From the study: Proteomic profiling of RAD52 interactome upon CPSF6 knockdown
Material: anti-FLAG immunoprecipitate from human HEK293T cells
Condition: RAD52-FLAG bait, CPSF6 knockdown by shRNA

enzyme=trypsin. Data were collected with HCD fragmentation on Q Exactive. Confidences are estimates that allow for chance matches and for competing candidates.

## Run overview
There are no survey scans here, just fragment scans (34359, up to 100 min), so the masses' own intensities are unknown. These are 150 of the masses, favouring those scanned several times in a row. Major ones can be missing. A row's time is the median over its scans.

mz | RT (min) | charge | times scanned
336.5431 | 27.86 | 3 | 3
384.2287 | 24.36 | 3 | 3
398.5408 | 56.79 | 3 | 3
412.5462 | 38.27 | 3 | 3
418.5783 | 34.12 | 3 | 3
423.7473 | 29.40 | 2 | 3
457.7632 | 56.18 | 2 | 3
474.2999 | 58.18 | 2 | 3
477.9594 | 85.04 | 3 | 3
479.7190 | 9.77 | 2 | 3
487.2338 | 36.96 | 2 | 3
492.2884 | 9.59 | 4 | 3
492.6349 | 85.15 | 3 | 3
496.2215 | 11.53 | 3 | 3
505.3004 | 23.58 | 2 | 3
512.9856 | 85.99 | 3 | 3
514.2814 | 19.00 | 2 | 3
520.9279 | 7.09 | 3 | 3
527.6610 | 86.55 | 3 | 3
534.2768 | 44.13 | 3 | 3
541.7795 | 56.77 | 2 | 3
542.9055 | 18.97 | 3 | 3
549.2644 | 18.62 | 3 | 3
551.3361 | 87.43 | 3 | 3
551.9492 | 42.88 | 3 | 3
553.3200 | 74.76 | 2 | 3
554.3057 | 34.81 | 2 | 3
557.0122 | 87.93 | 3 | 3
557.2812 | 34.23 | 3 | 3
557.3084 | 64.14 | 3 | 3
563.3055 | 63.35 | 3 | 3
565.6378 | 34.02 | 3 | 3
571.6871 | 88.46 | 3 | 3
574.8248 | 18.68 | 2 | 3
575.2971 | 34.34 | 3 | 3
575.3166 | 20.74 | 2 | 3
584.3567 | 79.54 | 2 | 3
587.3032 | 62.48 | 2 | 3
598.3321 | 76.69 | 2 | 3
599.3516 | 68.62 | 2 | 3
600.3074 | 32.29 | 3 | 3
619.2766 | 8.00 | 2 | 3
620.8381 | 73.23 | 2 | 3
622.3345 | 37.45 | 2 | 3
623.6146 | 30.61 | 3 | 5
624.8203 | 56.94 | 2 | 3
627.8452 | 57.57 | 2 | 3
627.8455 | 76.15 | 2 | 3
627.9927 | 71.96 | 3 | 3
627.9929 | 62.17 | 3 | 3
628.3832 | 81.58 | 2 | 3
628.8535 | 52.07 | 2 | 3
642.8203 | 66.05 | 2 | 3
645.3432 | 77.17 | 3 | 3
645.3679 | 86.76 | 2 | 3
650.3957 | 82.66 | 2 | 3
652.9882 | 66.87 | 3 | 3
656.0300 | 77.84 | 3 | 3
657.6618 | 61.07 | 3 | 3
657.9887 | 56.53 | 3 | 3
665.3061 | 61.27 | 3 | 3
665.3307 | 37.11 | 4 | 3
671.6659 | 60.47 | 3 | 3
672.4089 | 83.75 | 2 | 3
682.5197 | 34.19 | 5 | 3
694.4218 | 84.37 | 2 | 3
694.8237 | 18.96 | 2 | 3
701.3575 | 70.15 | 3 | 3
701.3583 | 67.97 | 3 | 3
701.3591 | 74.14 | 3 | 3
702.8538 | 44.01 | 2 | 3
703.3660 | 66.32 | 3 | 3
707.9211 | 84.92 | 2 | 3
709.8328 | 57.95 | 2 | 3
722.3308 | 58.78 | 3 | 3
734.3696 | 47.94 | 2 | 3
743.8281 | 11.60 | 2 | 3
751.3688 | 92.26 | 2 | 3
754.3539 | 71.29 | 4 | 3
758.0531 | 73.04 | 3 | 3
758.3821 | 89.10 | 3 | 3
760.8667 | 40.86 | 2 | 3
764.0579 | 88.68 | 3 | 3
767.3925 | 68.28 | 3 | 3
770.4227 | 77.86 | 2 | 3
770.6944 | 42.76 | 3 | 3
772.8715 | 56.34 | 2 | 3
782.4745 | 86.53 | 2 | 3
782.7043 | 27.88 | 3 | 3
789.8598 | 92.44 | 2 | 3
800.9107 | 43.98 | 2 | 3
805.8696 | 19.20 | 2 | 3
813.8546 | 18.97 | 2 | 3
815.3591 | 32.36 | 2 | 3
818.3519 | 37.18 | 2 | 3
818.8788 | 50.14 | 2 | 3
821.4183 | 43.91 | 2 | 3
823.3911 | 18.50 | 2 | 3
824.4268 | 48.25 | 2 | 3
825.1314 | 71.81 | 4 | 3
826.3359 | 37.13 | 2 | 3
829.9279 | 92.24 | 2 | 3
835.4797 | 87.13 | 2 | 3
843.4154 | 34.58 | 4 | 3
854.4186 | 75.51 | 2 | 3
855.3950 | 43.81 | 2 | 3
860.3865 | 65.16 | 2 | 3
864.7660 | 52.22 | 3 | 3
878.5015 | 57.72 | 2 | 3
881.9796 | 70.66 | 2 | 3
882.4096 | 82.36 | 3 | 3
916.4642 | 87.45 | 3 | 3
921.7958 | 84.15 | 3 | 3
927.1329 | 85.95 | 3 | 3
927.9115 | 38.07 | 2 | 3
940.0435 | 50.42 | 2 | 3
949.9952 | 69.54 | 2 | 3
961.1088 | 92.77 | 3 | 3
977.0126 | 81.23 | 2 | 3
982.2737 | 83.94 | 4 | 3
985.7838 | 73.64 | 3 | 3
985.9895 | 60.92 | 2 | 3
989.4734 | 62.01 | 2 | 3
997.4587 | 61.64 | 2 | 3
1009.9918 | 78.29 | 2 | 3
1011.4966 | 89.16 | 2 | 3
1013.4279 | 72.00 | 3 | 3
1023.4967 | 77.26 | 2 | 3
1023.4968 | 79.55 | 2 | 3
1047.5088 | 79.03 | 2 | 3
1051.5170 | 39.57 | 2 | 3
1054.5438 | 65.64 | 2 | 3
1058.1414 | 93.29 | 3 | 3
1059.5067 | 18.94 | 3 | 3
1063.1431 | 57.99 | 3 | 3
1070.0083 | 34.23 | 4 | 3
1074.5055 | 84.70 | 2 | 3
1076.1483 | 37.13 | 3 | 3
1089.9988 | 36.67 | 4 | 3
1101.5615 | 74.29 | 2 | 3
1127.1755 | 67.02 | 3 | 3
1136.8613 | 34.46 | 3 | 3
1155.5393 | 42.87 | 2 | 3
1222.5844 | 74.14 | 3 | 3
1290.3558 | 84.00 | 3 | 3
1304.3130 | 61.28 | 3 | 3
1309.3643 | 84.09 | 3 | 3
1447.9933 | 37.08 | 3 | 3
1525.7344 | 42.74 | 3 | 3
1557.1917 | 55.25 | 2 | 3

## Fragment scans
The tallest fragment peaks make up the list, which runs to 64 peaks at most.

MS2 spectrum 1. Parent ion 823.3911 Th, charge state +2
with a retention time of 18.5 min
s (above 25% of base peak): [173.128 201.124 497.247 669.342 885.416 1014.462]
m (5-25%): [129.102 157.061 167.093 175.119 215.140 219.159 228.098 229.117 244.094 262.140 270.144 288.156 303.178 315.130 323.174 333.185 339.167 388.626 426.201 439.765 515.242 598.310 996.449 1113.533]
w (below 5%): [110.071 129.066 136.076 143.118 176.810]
Peptide: SLSSSAVESEATH(cam)QR
Confidence in the match: likely, 75%
Assignments: 175.119 is y1, 303.178 is y2, 598.310 is y4, 669.342 is y5, 885.416 is y7, 1014.462 is y8, 1113.533 is y9, 201.124 is b2, 288.156 is b3, 996.449 is y8-H2O, 270.144 is b3-H2O, 515.242 is b6-H2O, 173.128 is a2, 229.117 is VE internal, 110.071 is Imm-H

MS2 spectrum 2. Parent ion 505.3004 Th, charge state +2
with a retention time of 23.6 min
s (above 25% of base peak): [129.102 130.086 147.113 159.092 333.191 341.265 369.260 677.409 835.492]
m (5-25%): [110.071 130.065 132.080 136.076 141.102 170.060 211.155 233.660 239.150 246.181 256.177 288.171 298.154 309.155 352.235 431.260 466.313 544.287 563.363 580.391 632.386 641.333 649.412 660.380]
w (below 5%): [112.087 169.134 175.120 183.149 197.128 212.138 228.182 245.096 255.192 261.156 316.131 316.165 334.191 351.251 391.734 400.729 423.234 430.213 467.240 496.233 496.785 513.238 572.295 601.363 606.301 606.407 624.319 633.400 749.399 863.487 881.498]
Peptide: RVLPPNWK
Confidence in the match: confident, 99%
Assignments: 147.113 is y1, 333.191 is y2, 544.287 is y4, 641.333 is y5, 256.177 is b2, 369.260 is b3, 466.313 is b4, 233.660 is b4^2, 563.363 is b5, 677.409 is b6, 863.487 is b7, 129.102 is y1-H2O, 130.086 is y1-NH3, 316.165 is y2-NH3, 624.319 is y5-NH3, 239.150 is b2-NH3, 351.251 is b3-H2O, 352.235 is b3-NH3, 660.380 is b6-NH3, 228.182 is a2, 341.265 is a3, 649.412 is a6, 835.492 is a7, 496.785 is p-NH3^2, 309.155 is PPN internal, 112.087 is Imm-R-NH3, 159.092 is Imm-W

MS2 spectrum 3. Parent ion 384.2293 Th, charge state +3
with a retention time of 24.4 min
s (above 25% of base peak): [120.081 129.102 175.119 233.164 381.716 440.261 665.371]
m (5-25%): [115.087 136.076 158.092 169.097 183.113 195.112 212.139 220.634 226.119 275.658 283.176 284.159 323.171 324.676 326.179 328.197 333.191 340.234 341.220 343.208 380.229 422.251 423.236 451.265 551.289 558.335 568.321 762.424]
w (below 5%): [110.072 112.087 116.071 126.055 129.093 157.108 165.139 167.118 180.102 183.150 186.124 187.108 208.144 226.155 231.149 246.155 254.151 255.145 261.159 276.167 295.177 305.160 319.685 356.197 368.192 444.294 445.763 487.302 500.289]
Peptide: LFKPPQPPAR
Confidence in the match: confident, 99%
Assignments: 175.119 is y1, 246.155 is y2, 343.208 is y3, 440.261 is y4, 220.634 is y4^2, 568.321 is y5, 665.371 is y6, 333.191 is y6^2, 762.424 is y7, 381.716 is y7^2, 445.763 is y8^2, 261.159 is b2, 157.108 is y1-H2O, 158.092 is y1-NH3, 326.179 is y3-NH3, 422.251 is y4-H2O, 423.236 is y4-NH3, 551.289 is y5-NH3, 324.676 is y6-NH3^2, 186.124 is b3-H2O^2, 283.176 is b5-H2O^2, 233.164 is a2, 167.118 is PP-CO internal, 169.097 is PA internal, 195.112 is PP internal, 226.119 is PQ internal, 226.155 is KP internal, 323.171 is PPQ internal, 451.265 is KPPQ internal, 112.087 is Imm-R-NH3, 120.081 is Imm-F

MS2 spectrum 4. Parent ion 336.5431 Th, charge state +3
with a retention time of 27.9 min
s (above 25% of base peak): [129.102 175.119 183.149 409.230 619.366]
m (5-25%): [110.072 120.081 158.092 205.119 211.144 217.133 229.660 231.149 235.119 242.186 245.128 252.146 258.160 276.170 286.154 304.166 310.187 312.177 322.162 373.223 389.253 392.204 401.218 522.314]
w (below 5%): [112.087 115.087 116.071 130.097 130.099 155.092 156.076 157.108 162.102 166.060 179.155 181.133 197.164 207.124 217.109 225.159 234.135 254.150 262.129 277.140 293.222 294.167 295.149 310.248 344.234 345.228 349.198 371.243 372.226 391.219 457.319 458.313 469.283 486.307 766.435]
Peptide: IKFPLPHR
Confidence in the match: probable, 95%
Assignments: 175.119 is y1, 312.177 is y2, 409.230 is y3, 205.119 is y3^2, 522.314 is y4, 619.366 is y5, 310.187 is y5^2, 766.435 is y6, 242.186 is b2, 389.253 is b3, 486.307 is b4, 157.108 is y1-H2O, 158.092 is y1-NH3, 294.167 is y2-H2O, 295.149 is y2-NH3, 391.219 is y3-H2O, 392.204 is y3-NH3, 225.159 is b2-NH3, 371.243 is b3-H2O, 372.226 is b3-NH3, 469.283 is b4-NH3, 458.313 is a4, 183.149 is PL-CO internal, 207.124 is PH-CO internal, 211.144 is PL internal, 217.133 is FP-CO internal, 235.119 is PH internal, 245.128 is FP internal, 276.170 is KF internal, 373.223 is KFP internal, 110.072 is Imm-H, 112.087 is Imm-R-NH3, 120.081 is Imm-F

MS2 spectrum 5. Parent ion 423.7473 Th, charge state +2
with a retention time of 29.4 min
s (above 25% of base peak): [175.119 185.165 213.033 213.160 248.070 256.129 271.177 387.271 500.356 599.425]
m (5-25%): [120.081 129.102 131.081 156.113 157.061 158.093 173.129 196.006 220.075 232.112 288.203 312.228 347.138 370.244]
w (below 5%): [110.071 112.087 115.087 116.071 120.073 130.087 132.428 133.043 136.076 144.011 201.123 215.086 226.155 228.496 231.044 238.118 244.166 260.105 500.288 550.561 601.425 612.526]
Peptide: SC(cam)VIVLR
Confidence in the match: possible, 50%
Lower-ranked matches: SC(cam)VIVIR (possible, 50%)
The sequence fits with Ile and with Leu.
Assignments (first sequence): 175.119 is y1, 288.203 is y2, 387.271 is y3, 500.356 is y4, 599.425 is y5, 248.070 is b2, 347.138 is b3, 158.093 is y1-NH3, 271.177 is y2-NH3, 370.244 is y3-NH3, 220.075 is a2, 185.165 is VI-CO internal, 213.160 is VI internal, 232.112 is C(cam)V-CO internal, 260.105 is C(cam)V internal, 312.228 is VIV internal, 112.087 is Imm-R-NH3, 133.043 is Imm-C(cam)

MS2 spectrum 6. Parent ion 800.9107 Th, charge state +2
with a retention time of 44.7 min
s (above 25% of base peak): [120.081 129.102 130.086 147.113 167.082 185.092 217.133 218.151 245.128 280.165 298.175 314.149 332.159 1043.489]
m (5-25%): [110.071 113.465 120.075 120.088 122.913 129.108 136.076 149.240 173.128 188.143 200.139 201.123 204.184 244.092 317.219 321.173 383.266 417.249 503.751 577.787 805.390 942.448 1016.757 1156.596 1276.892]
Peptide: FPSLLTHNENMVAK
Confidence in the match: confident, 99%
Assignments: 147.113 is y1, 218.151 is y2, 317.219 is y3, 805.390 is y7, 942.448 is y8, 1043.489 is y9, 245.128 is b2, 332.159 is b3, 129.102 is y1-H2O, 130.086 is y1-NH3, 200.139 is y2-H2O, 201.123 is y2-NH3, 314.149 is b3-H2O, 217.133 is a2, 167.082 is PS-H2O internal, 185.092 is PS internal, 244.092 is NE internal, 280.165 is PSL-H2O internal, 298.175 is PSL internal, 110.071 is Imm-H, 120.081 is Imm-F

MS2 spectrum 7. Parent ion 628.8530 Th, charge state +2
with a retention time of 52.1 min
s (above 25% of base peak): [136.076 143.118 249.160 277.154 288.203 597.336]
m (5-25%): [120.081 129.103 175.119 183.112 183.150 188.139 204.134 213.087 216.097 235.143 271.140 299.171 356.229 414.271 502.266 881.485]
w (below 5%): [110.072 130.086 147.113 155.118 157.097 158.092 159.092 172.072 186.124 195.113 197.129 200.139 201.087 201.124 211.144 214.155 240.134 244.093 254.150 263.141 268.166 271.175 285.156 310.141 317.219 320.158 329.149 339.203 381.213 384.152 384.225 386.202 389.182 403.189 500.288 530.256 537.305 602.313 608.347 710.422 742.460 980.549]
Peptide: IYVGNLPPDIR
Confidence in the match: confident, 99%
Assignments: 175.119 is y1, 288.203 is y2, 500.288 is y4, 597.336 is y5, 299.171 is y5^2, 710.422 is y6, 881.485 is y8, 980.549 is y9, 277.154 is b2, 158.092 is y1-NH3, 271.175 is y2-NH3, 386.202 is y3-NH3, 530.256 is b5-NH3, 249.160 is a2, 129.103 is VG-CO internal, 157.097 is VG internal, 172.072 is GN internal, 183.150 is LP-CO internal, 195.113 is PP internal, 211.144 is LP internal, 213.087 is PD internal, 235.143 is YV-CO internal, 263.141 is YV internal, 271.140 is VGN internal, 285.156 is GNL internal, 310.141 is PPD internal, 320.158 is YVG internal, 384.225 is VGNL internal, 136.076 is Imm-Y

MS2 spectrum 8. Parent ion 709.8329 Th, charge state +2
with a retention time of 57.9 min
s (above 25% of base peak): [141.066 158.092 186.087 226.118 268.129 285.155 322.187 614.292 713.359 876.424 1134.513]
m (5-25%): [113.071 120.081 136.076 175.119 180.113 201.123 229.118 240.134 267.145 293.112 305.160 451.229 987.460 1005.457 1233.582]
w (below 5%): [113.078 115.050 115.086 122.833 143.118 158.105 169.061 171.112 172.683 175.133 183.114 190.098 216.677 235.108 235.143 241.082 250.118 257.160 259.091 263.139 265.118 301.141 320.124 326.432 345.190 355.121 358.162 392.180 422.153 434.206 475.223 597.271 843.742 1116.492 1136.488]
Peptide: NAVEEYVYEFR
Confidence in the match: confident, 99%
Assignments: 175.119 is y1, 322.187 is y2, 451.229 is y3, 614.292 is y4, 713.359 is y5, 876.424 is y6, 1005.457 is y7, 1134.513 is y8, 1233.582 is y9, 186.087 is b2, 285.155 is b3, 305.160 is y2-NH3, 434.206 is y3-NH3, 597.271 is y4-NH3, 987.460 is y7-H2O, 1116.492 is y8-H2O, 169.061 is b2-NH3, 267.145 is b3-H2O, 268.129 is b3-NH3, 158.092 is a2, 257.160 is a3, 143.118 is AV-CO internal, 171.112 is AV internal, 201.123 is VE-CO internal, 229.118 is VE internal, 235.143 is YV-CO internal, 241.082 is EE-H2O internal, 259.091 is EE internal, 263.139 is YV internal, 265.118 is EY-CO internal, 293.112 is EY internal, 358.162 is VEE internal, 392.180 is EYV internal, 422.153 is EEY internal, 120.081 is Imm-F, 136.076 is Imm-Y

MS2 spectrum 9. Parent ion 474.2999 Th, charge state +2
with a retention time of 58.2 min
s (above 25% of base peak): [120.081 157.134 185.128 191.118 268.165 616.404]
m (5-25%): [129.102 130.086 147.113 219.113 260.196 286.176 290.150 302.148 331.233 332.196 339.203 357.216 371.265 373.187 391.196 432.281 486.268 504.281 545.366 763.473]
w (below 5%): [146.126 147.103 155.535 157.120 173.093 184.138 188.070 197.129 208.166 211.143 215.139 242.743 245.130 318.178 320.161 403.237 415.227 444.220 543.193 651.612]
Peptide: IAFAITAIK
Confidence in the match: confident, 99%
Assignments: 147.113 is y1, 260.196 is y2, 331.233 is y3, 432.281 is y4, 545.366 is y5, 616.404 is y6, 763.473 is y7, 185.128 is b2, 332.196 is b3, 403.237 is b4, 129.102 is y1-H2O, 130.086 is y1-NH3, 157.134 is a2, 173.093 is TA internal, 191.118 is AF-CO internal, 197.129 is IT-H2O internal, 215.139 is IT internal, 219.113 is AF internal, 268.165 is AIT-H2O internal, 286.176 is AIT internal, 290.150 is AFA internal, 357.216 is AITA internal, 120.081 is Imm-F

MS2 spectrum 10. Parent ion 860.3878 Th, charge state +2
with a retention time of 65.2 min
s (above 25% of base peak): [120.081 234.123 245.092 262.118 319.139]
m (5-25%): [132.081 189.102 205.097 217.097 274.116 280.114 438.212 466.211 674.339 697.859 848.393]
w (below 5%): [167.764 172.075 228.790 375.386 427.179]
Peptide: (cam)-GFGFVC(cam)FSSPEEATK
Confidence in the match: unlikely, 35%
Assignments: 674.339 is y6, 848.393 is y8, 262.118 is b2, 319.139 is b3, 466.211 is b4, 234.123 is a2, 438.212 is a4, 205.097 is FG internal, 427.179 is PEEA internal, 120.081 is Imm-F

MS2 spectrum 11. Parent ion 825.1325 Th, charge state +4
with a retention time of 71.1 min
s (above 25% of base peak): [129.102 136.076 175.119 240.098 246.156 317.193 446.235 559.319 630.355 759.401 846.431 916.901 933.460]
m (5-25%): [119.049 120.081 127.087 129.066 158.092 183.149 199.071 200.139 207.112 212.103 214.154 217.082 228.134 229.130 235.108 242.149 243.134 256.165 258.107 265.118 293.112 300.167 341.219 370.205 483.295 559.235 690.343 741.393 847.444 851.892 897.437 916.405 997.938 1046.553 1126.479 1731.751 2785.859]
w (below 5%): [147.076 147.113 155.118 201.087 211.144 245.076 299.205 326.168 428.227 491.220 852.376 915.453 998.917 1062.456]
Peptide: AKVDEFPLC(cam)GHM(ox)VSDEYEQLSSEALEAAR
Confidence in the match: confident, 98%
Assignments: 175.119 is y1, 246.156 is y2, 317.193 is y3, 446.235 is y4, 559.319 is y5, 630.355 is y6, 759.401 is y7, 846.431 is y8, 933.460 is y9, 1046.553 is y10, 200.139 is b2, 299.205 is b3, 690.343 is b6, 916.405 is b16^2, 997.938 is b17^2, 1062.456 is b18^2, 1126.479 is b19^2, 158.092 is y1-NH3, 229.130 is y2-NH3, 300.167 is y3-NH3, 428.227 is y4-H2O, 741.393 is y7-H2O, 915.453 is y9-H2O, 183.149 is PL-CO internal, 199.071 is SE-H2O internal, 201.087 is EA internal, 211.144 is PL internal, 214.154 is QL-CO internal, 217.082 is SE internal, 240.098 is EQ-H2O internal, 242.149 is QL internal, 243.134 is LE internal, 245.076 is DE internal, 258.107 is EQ internal, 265.118 is EY-CO internal, 293.112 is EY internal, 120.081 is Imm-F, 136.076 is Imm-Y, 916.901 is b16^2 isotope

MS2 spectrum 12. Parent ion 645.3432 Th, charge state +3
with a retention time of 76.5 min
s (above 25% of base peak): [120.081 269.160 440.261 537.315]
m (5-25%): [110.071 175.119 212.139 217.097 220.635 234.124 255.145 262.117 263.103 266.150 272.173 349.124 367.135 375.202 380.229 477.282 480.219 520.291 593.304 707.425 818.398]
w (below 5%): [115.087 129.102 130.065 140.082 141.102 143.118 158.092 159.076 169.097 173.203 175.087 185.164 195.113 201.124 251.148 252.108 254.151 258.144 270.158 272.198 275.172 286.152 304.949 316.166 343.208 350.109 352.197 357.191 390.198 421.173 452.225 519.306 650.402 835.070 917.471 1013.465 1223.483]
Peptide: DNHLLGTFDLTGIPPAPR
Confidence in the match: confident, 99%
Assignments: 175.119 is y1, 272.173 is y2, 343.208 is y3, 440.261 is y4, 220.635 is y4^2, 537.315 is y5, 269.160 is y5^2, 650.402 is y6, 707.425 is y7, 367.135 is b3, 480.219 is b4, 593.304 is b5, 1013.465 is b9, 158.092 is y1-NH3, 255.145 is y2-NH3, 520.291 is y5-NH3, 349.124 is b3-H2O, 350.109 is b3-NH3, 452.225 is a4, 141.102 is PA-CO internal, 159.076 is GT internal, 169.097 is PA internal, 195.113 is PP internal, 251.148 is HL internal, 252.108 is NH internal, 263.103 is FD internal, 266.150 is PPA internal, 421.173 is GTFD internal, 110.071 is Imm-H, 120.081 is Imm-F

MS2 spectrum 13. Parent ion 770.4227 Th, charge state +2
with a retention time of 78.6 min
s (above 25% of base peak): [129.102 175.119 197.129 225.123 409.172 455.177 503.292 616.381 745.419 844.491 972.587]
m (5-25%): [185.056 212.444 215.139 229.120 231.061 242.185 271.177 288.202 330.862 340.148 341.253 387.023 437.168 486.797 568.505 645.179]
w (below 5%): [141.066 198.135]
Peptide: (pyro)-QLDDLKVELSQLR
Confidence in the match: confident, 99%
Assignments: 175.119 is y1, 288.202 is y2, 503.292 is y4, 616.381 is y5, 745.419 is y6, 844.491 is y7, 972.587 is y8, 486.797 is y8^2, 225.123 is b2, 340.148 is b3, 455.177 is b4, 271.177 is y2-NH3, 437.168 is b4-H2O, 197.129 is a2, 229.120 is LD internal, 231.061 is DD internal, 242.185 is LK internal, 341.253 is LKV internal

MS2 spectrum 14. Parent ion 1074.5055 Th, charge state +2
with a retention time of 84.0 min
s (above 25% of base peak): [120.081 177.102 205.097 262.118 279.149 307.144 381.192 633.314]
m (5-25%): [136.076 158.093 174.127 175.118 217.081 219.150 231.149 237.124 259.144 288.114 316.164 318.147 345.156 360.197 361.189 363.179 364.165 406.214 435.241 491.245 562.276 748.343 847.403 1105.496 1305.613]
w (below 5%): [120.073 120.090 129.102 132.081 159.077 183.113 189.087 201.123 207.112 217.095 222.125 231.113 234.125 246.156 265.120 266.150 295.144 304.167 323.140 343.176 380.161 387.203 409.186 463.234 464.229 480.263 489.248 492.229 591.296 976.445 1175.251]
Peptide: GFGFVTYATVEEVDAAMNAR
Confidence in the match: confident, 99%
Assignments: 175.118 is y1, 246.156 is y2, 360.197 is y3, 491.245 is y4, 562.276 is y5, 633.314 is y6, 748.343 is y7, 847.403 is y8, 976.445 is y9, 1105.496 is y10, 1305.613 is y12, 205.097 is b2, 262.118 is b3, 409.186 is b4, 158.093 is y1-NH3, 343.176 is y3-NH3, 591.296 is b6-H2O, 177.102 is a2, 234.125 is a3, 381.192 is a4, 183.113 is VT-H2O internal, 201.123 is VT internal, 237.124 is TY-CO internal, 265.120 is TY internal, 304.167 is GFV internal, 120.081 is Imm-F, 136.076 is Imm-Y

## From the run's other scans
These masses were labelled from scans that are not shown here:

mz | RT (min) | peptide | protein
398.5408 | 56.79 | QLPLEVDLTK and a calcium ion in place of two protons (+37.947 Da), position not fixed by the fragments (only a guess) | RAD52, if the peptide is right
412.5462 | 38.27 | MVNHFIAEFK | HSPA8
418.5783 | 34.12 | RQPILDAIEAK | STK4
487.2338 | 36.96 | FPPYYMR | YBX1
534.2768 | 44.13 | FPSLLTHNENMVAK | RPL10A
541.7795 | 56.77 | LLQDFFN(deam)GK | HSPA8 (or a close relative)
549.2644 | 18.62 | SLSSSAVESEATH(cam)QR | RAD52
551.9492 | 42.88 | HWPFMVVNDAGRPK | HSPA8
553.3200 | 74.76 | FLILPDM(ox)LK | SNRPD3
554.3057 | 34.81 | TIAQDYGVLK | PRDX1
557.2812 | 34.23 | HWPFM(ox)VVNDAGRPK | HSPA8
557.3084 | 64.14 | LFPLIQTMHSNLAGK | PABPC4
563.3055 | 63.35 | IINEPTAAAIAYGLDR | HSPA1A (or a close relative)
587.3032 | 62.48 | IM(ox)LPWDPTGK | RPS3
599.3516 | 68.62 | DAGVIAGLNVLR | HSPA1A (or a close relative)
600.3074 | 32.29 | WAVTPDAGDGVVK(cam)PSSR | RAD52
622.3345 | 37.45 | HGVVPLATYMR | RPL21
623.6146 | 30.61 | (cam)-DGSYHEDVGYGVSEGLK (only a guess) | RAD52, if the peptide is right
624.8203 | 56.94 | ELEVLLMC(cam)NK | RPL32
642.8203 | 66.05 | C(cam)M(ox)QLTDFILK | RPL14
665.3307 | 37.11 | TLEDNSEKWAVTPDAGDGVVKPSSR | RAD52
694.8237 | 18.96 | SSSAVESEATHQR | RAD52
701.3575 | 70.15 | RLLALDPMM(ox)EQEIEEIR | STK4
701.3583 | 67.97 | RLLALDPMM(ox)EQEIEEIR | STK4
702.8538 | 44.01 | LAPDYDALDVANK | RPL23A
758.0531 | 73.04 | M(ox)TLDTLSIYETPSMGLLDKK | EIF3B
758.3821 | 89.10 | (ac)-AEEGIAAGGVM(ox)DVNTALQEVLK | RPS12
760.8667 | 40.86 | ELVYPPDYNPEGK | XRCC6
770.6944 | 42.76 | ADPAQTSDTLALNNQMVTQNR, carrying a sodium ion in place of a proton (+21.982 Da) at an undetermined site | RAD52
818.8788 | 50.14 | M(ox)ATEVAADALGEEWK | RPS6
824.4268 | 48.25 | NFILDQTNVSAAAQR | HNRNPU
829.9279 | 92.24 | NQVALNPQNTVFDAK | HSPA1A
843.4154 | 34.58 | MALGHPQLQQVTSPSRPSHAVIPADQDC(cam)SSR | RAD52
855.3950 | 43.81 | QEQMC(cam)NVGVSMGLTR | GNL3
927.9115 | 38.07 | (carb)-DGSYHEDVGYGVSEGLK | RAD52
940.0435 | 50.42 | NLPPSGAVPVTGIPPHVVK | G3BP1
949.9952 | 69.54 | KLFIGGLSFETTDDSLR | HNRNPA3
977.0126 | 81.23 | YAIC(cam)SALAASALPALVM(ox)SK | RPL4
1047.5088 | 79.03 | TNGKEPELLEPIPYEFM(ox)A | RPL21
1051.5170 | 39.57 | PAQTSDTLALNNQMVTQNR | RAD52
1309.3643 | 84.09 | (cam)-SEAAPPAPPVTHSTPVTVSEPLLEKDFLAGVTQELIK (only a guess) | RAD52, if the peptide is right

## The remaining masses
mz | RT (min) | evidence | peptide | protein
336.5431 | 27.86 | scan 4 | IKFPLPHR | RPL18A
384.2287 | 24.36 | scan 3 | LFKPPQPPAR | EIF3H
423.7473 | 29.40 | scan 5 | SC(cam)VIVLR (I or L uncertain) | ILF3 (or a close relative)
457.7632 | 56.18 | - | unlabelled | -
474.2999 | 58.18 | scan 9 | IAFAITAIK | RPS18
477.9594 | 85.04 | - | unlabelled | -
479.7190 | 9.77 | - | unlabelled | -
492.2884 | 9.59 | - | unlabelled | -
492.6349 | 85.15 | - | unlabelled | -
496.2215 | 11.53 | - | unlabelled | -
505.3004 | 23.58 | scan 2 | RVLPPNWK | RPS13
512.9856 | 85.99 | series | probably an ethoxylated polymer, one of a series 44.026 Da apart in neutral mass | -
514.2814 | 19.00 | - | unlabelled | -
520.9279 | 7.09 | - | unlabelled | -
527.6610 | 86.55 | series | probably an ethoxylated polymer, one of a series 44.026 Da apart in neutral mass | -
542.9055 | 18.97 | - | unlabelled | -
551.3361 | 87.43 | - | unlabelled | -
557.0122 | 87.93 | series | probably an ethoxylated polymer, one of a series 44.026 Da apart in neutral mass | -
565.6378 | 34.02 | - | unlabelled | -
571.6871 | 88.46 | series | probably an ethoxylated polymer, one of a series 44.026 Da apart in neutral mass | -
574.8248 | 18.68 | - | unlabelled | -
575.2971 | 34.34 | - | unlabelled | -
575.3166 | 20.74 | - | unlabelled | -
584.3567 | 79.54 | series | probably an ethoxylated polymer, one of a series 44.026 Da apart in neutral mass | -
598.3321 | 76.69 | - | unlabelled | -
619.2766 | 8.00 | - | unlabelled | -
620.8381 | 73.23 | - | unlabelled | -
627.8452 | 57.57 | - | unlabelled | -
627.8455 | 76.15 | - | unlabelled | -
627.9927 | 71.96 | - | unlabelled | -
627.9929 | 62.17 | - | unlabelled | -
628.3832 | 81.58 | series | probably an ethoxylated polymer, one of a series 44.026 Da apart in neutral mass | -
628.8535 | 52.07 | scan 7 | IYVGNLPPDIR | SRSF1
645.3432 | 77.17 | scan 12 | DNHLLGTFDLTGIPPAPR | HSPA5
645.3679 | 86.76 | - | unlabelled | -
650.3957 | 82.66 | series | probably an ethoxylated polymer, one of a series 44.026 Da apart in neutral mass | -
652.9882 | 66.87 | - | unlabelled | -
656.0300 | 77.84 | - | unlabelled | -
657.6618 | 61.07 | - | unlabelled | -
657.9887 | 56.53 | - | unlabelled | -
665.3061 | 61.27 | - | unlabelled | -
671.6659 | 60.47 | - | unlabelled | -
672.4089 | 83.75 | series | probably an ethoxylated polymer, one of a series 44.026 Da apart in neutral mass | -
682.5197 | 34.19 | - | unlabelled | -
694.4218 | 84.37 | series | probably an ethoxylated polymer, one of a series 44.026 Da apart in neutral mass | -
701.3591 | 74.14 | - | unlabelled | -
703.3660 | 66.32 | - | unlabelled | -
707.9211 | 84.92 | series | probably an ethoxylated polymer, one of a series 44.026 Da apart in neutral mass | -
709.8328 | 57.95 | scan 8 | NAVEEYVYEFR | HSPH1
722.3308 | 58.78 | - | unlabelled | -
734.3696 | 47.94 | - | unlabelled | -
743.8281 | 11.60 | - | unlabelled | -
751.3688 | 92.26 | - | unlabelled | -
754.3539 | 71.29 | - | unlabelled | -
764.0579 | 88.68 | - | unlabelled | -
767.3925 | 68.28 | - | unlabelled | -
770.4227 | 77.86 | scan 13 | (pyro)-QLDDLKVELSQLR | RPL35
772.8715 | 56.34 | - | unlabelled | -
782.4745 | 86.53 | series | probably an ethoxylated polymer, one of a series 44.026 Da apart in neutral mass | -
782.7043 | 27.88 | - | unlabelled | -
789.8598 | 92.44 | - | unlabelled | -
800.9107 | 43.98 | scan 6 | FPSLLTHNENMVAK | RPL10A
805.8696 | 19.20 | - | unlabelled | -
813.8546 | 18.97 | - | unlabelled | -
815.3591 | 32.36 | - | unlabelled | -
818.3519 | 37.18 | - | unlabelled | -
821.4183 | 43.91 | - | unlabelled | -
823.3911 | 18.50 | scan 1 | SLSSSAVESEATH(cam)QR (uncertain) | RAD52, if the peptide is right
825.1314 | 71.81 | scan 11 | AKVDEFPLC(cam)GHM(ox)VSDEYEQLSSEALEAAR | RPL10
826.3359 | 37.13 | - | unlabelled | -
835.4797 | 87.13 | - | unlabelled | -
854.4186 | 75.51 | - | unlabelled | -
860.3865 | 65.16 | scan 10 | (cam)-GFGFVC(cam)FSSPEEATK (only a guess) | PABPC4 (or a close relative), if the peptide is right
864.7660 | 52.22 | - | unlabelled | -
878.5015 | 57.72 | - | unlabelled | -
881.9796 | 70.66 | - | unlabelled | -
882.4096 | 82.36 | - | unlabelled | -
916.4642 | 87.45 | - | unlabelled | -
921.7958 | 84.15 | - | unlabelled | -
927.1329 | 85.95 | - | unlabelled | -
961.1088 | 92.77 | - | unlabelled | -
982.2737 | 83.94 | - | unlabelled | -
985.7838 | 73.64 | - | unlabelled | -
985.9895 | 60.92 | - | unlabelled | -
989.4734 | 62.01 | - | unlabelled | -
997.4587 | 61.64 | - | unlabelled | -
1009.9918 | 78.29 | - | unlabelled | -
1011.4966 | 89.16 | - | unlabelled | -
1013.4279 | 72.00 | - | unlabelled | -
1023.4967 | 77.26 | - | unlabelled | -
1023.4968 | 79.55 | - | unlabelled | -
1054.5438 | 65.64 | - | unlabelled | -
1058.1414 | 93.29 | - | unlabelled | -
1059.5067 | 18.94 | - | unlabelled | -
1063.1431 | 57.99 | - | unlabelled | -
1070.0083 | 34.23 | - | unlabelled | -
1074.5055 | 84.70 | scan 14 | GFGFVTYATVEEVDAAMNAR | HNRNPA1 (or a close relative)
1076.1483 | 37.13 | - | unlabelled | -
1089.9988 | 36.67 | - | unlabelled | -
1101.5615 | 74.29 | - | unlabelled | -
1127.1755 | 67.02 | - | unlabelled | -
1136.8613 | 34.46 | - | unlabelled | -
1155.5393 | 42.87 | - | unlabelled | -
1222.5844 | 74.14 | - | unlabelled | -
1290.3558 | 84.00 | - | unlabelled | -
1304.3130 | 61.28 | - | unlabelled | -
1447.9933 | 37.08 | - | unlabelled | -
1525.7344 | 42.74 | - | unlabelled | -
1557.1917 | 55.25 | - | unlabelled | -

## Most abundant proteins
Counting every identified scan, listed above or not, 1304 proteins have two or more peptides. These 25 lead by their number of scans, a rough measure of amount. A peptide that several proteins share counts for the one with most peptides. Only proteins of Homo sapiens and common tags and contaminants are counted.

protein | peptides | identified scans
DNA repair protein RAD52 homolog (RAD52, P43351) | 88 | 599
Serine/threonine-protein kinase 4 (STK4, Q13043) | 13 | 165
Eukaryotic translation initiation factor 3 subunit A (EIF3A, Q14152) | 78 | 153
Heat shock cognate 71 kDa protein (HSPA8, P11142) | 47 | 153
Heterogeneous nuclear ribonucleoprotein A1 (HNRNPA1, P09651) | 37 | 130
Heat shock 70 kDa protein 1A (HSPA1A, P0DMV8) | 38 | 126
Heterogeneous nuclear ribonucleoprotein U (HNRNPU, Q00839) | 42 | 110
Heat shock protein 105 kDa (HSPH1, Q92598) | 47 | 97
Heterogeneous nuclear ribonucleoprotein A3 (HNRNPA3, P51991) | 29 | 88
X-ray repair cross-complementing protein 6 (XRCC6, P12956) | 35 | 76
Polyadenylate-binding protein 4 (PABPC4, Q13310) | 34 | 76
Nucleolin (NCL, P19338) | 31 | 71
Eukaryotic translation initiation factor 4 gamma 1 (EIF4G1, Q04637) | 46 | 70
ATP-dependent RNA helicase A (DHX9, Q08211) | 44 | 70
ATP-dependent RNA helicase DDX3X (DDX3X, O00571) | 37 | 69
Eukaryotic translation initiation factor 3 subunit B (EIF3B, P55884) | 37 | 66
Large ribosomal subunit protein uL4 (RPL4, P36578) | 31 | 66
Peroxiredoxin-1 (PRDX1, Q06830) | 19 | 66
Nucleolar RNA helicase 2 (DDX21, Q9NR30) | 37 | 65
X-ray repair cross-complementing protein 5 (XRCC5, P13010) | 34 | 61
Probable ATP-dependent RNA helicase DDX5 (DDX5, P17844) | 37 | 60
Polyadenylate-binding protein 1 (PABPC1, P11940) | 22 | 57
Small ribosomal subunit protein eS4, X isoform (RPS4X, P62701) | 21 | 57
La-related protein 1 (LARP1, Q6PKG0) | 37 | 56
Endoplasmic reticulum chaperone BiP (HSPA5, P11021) | 29 | 54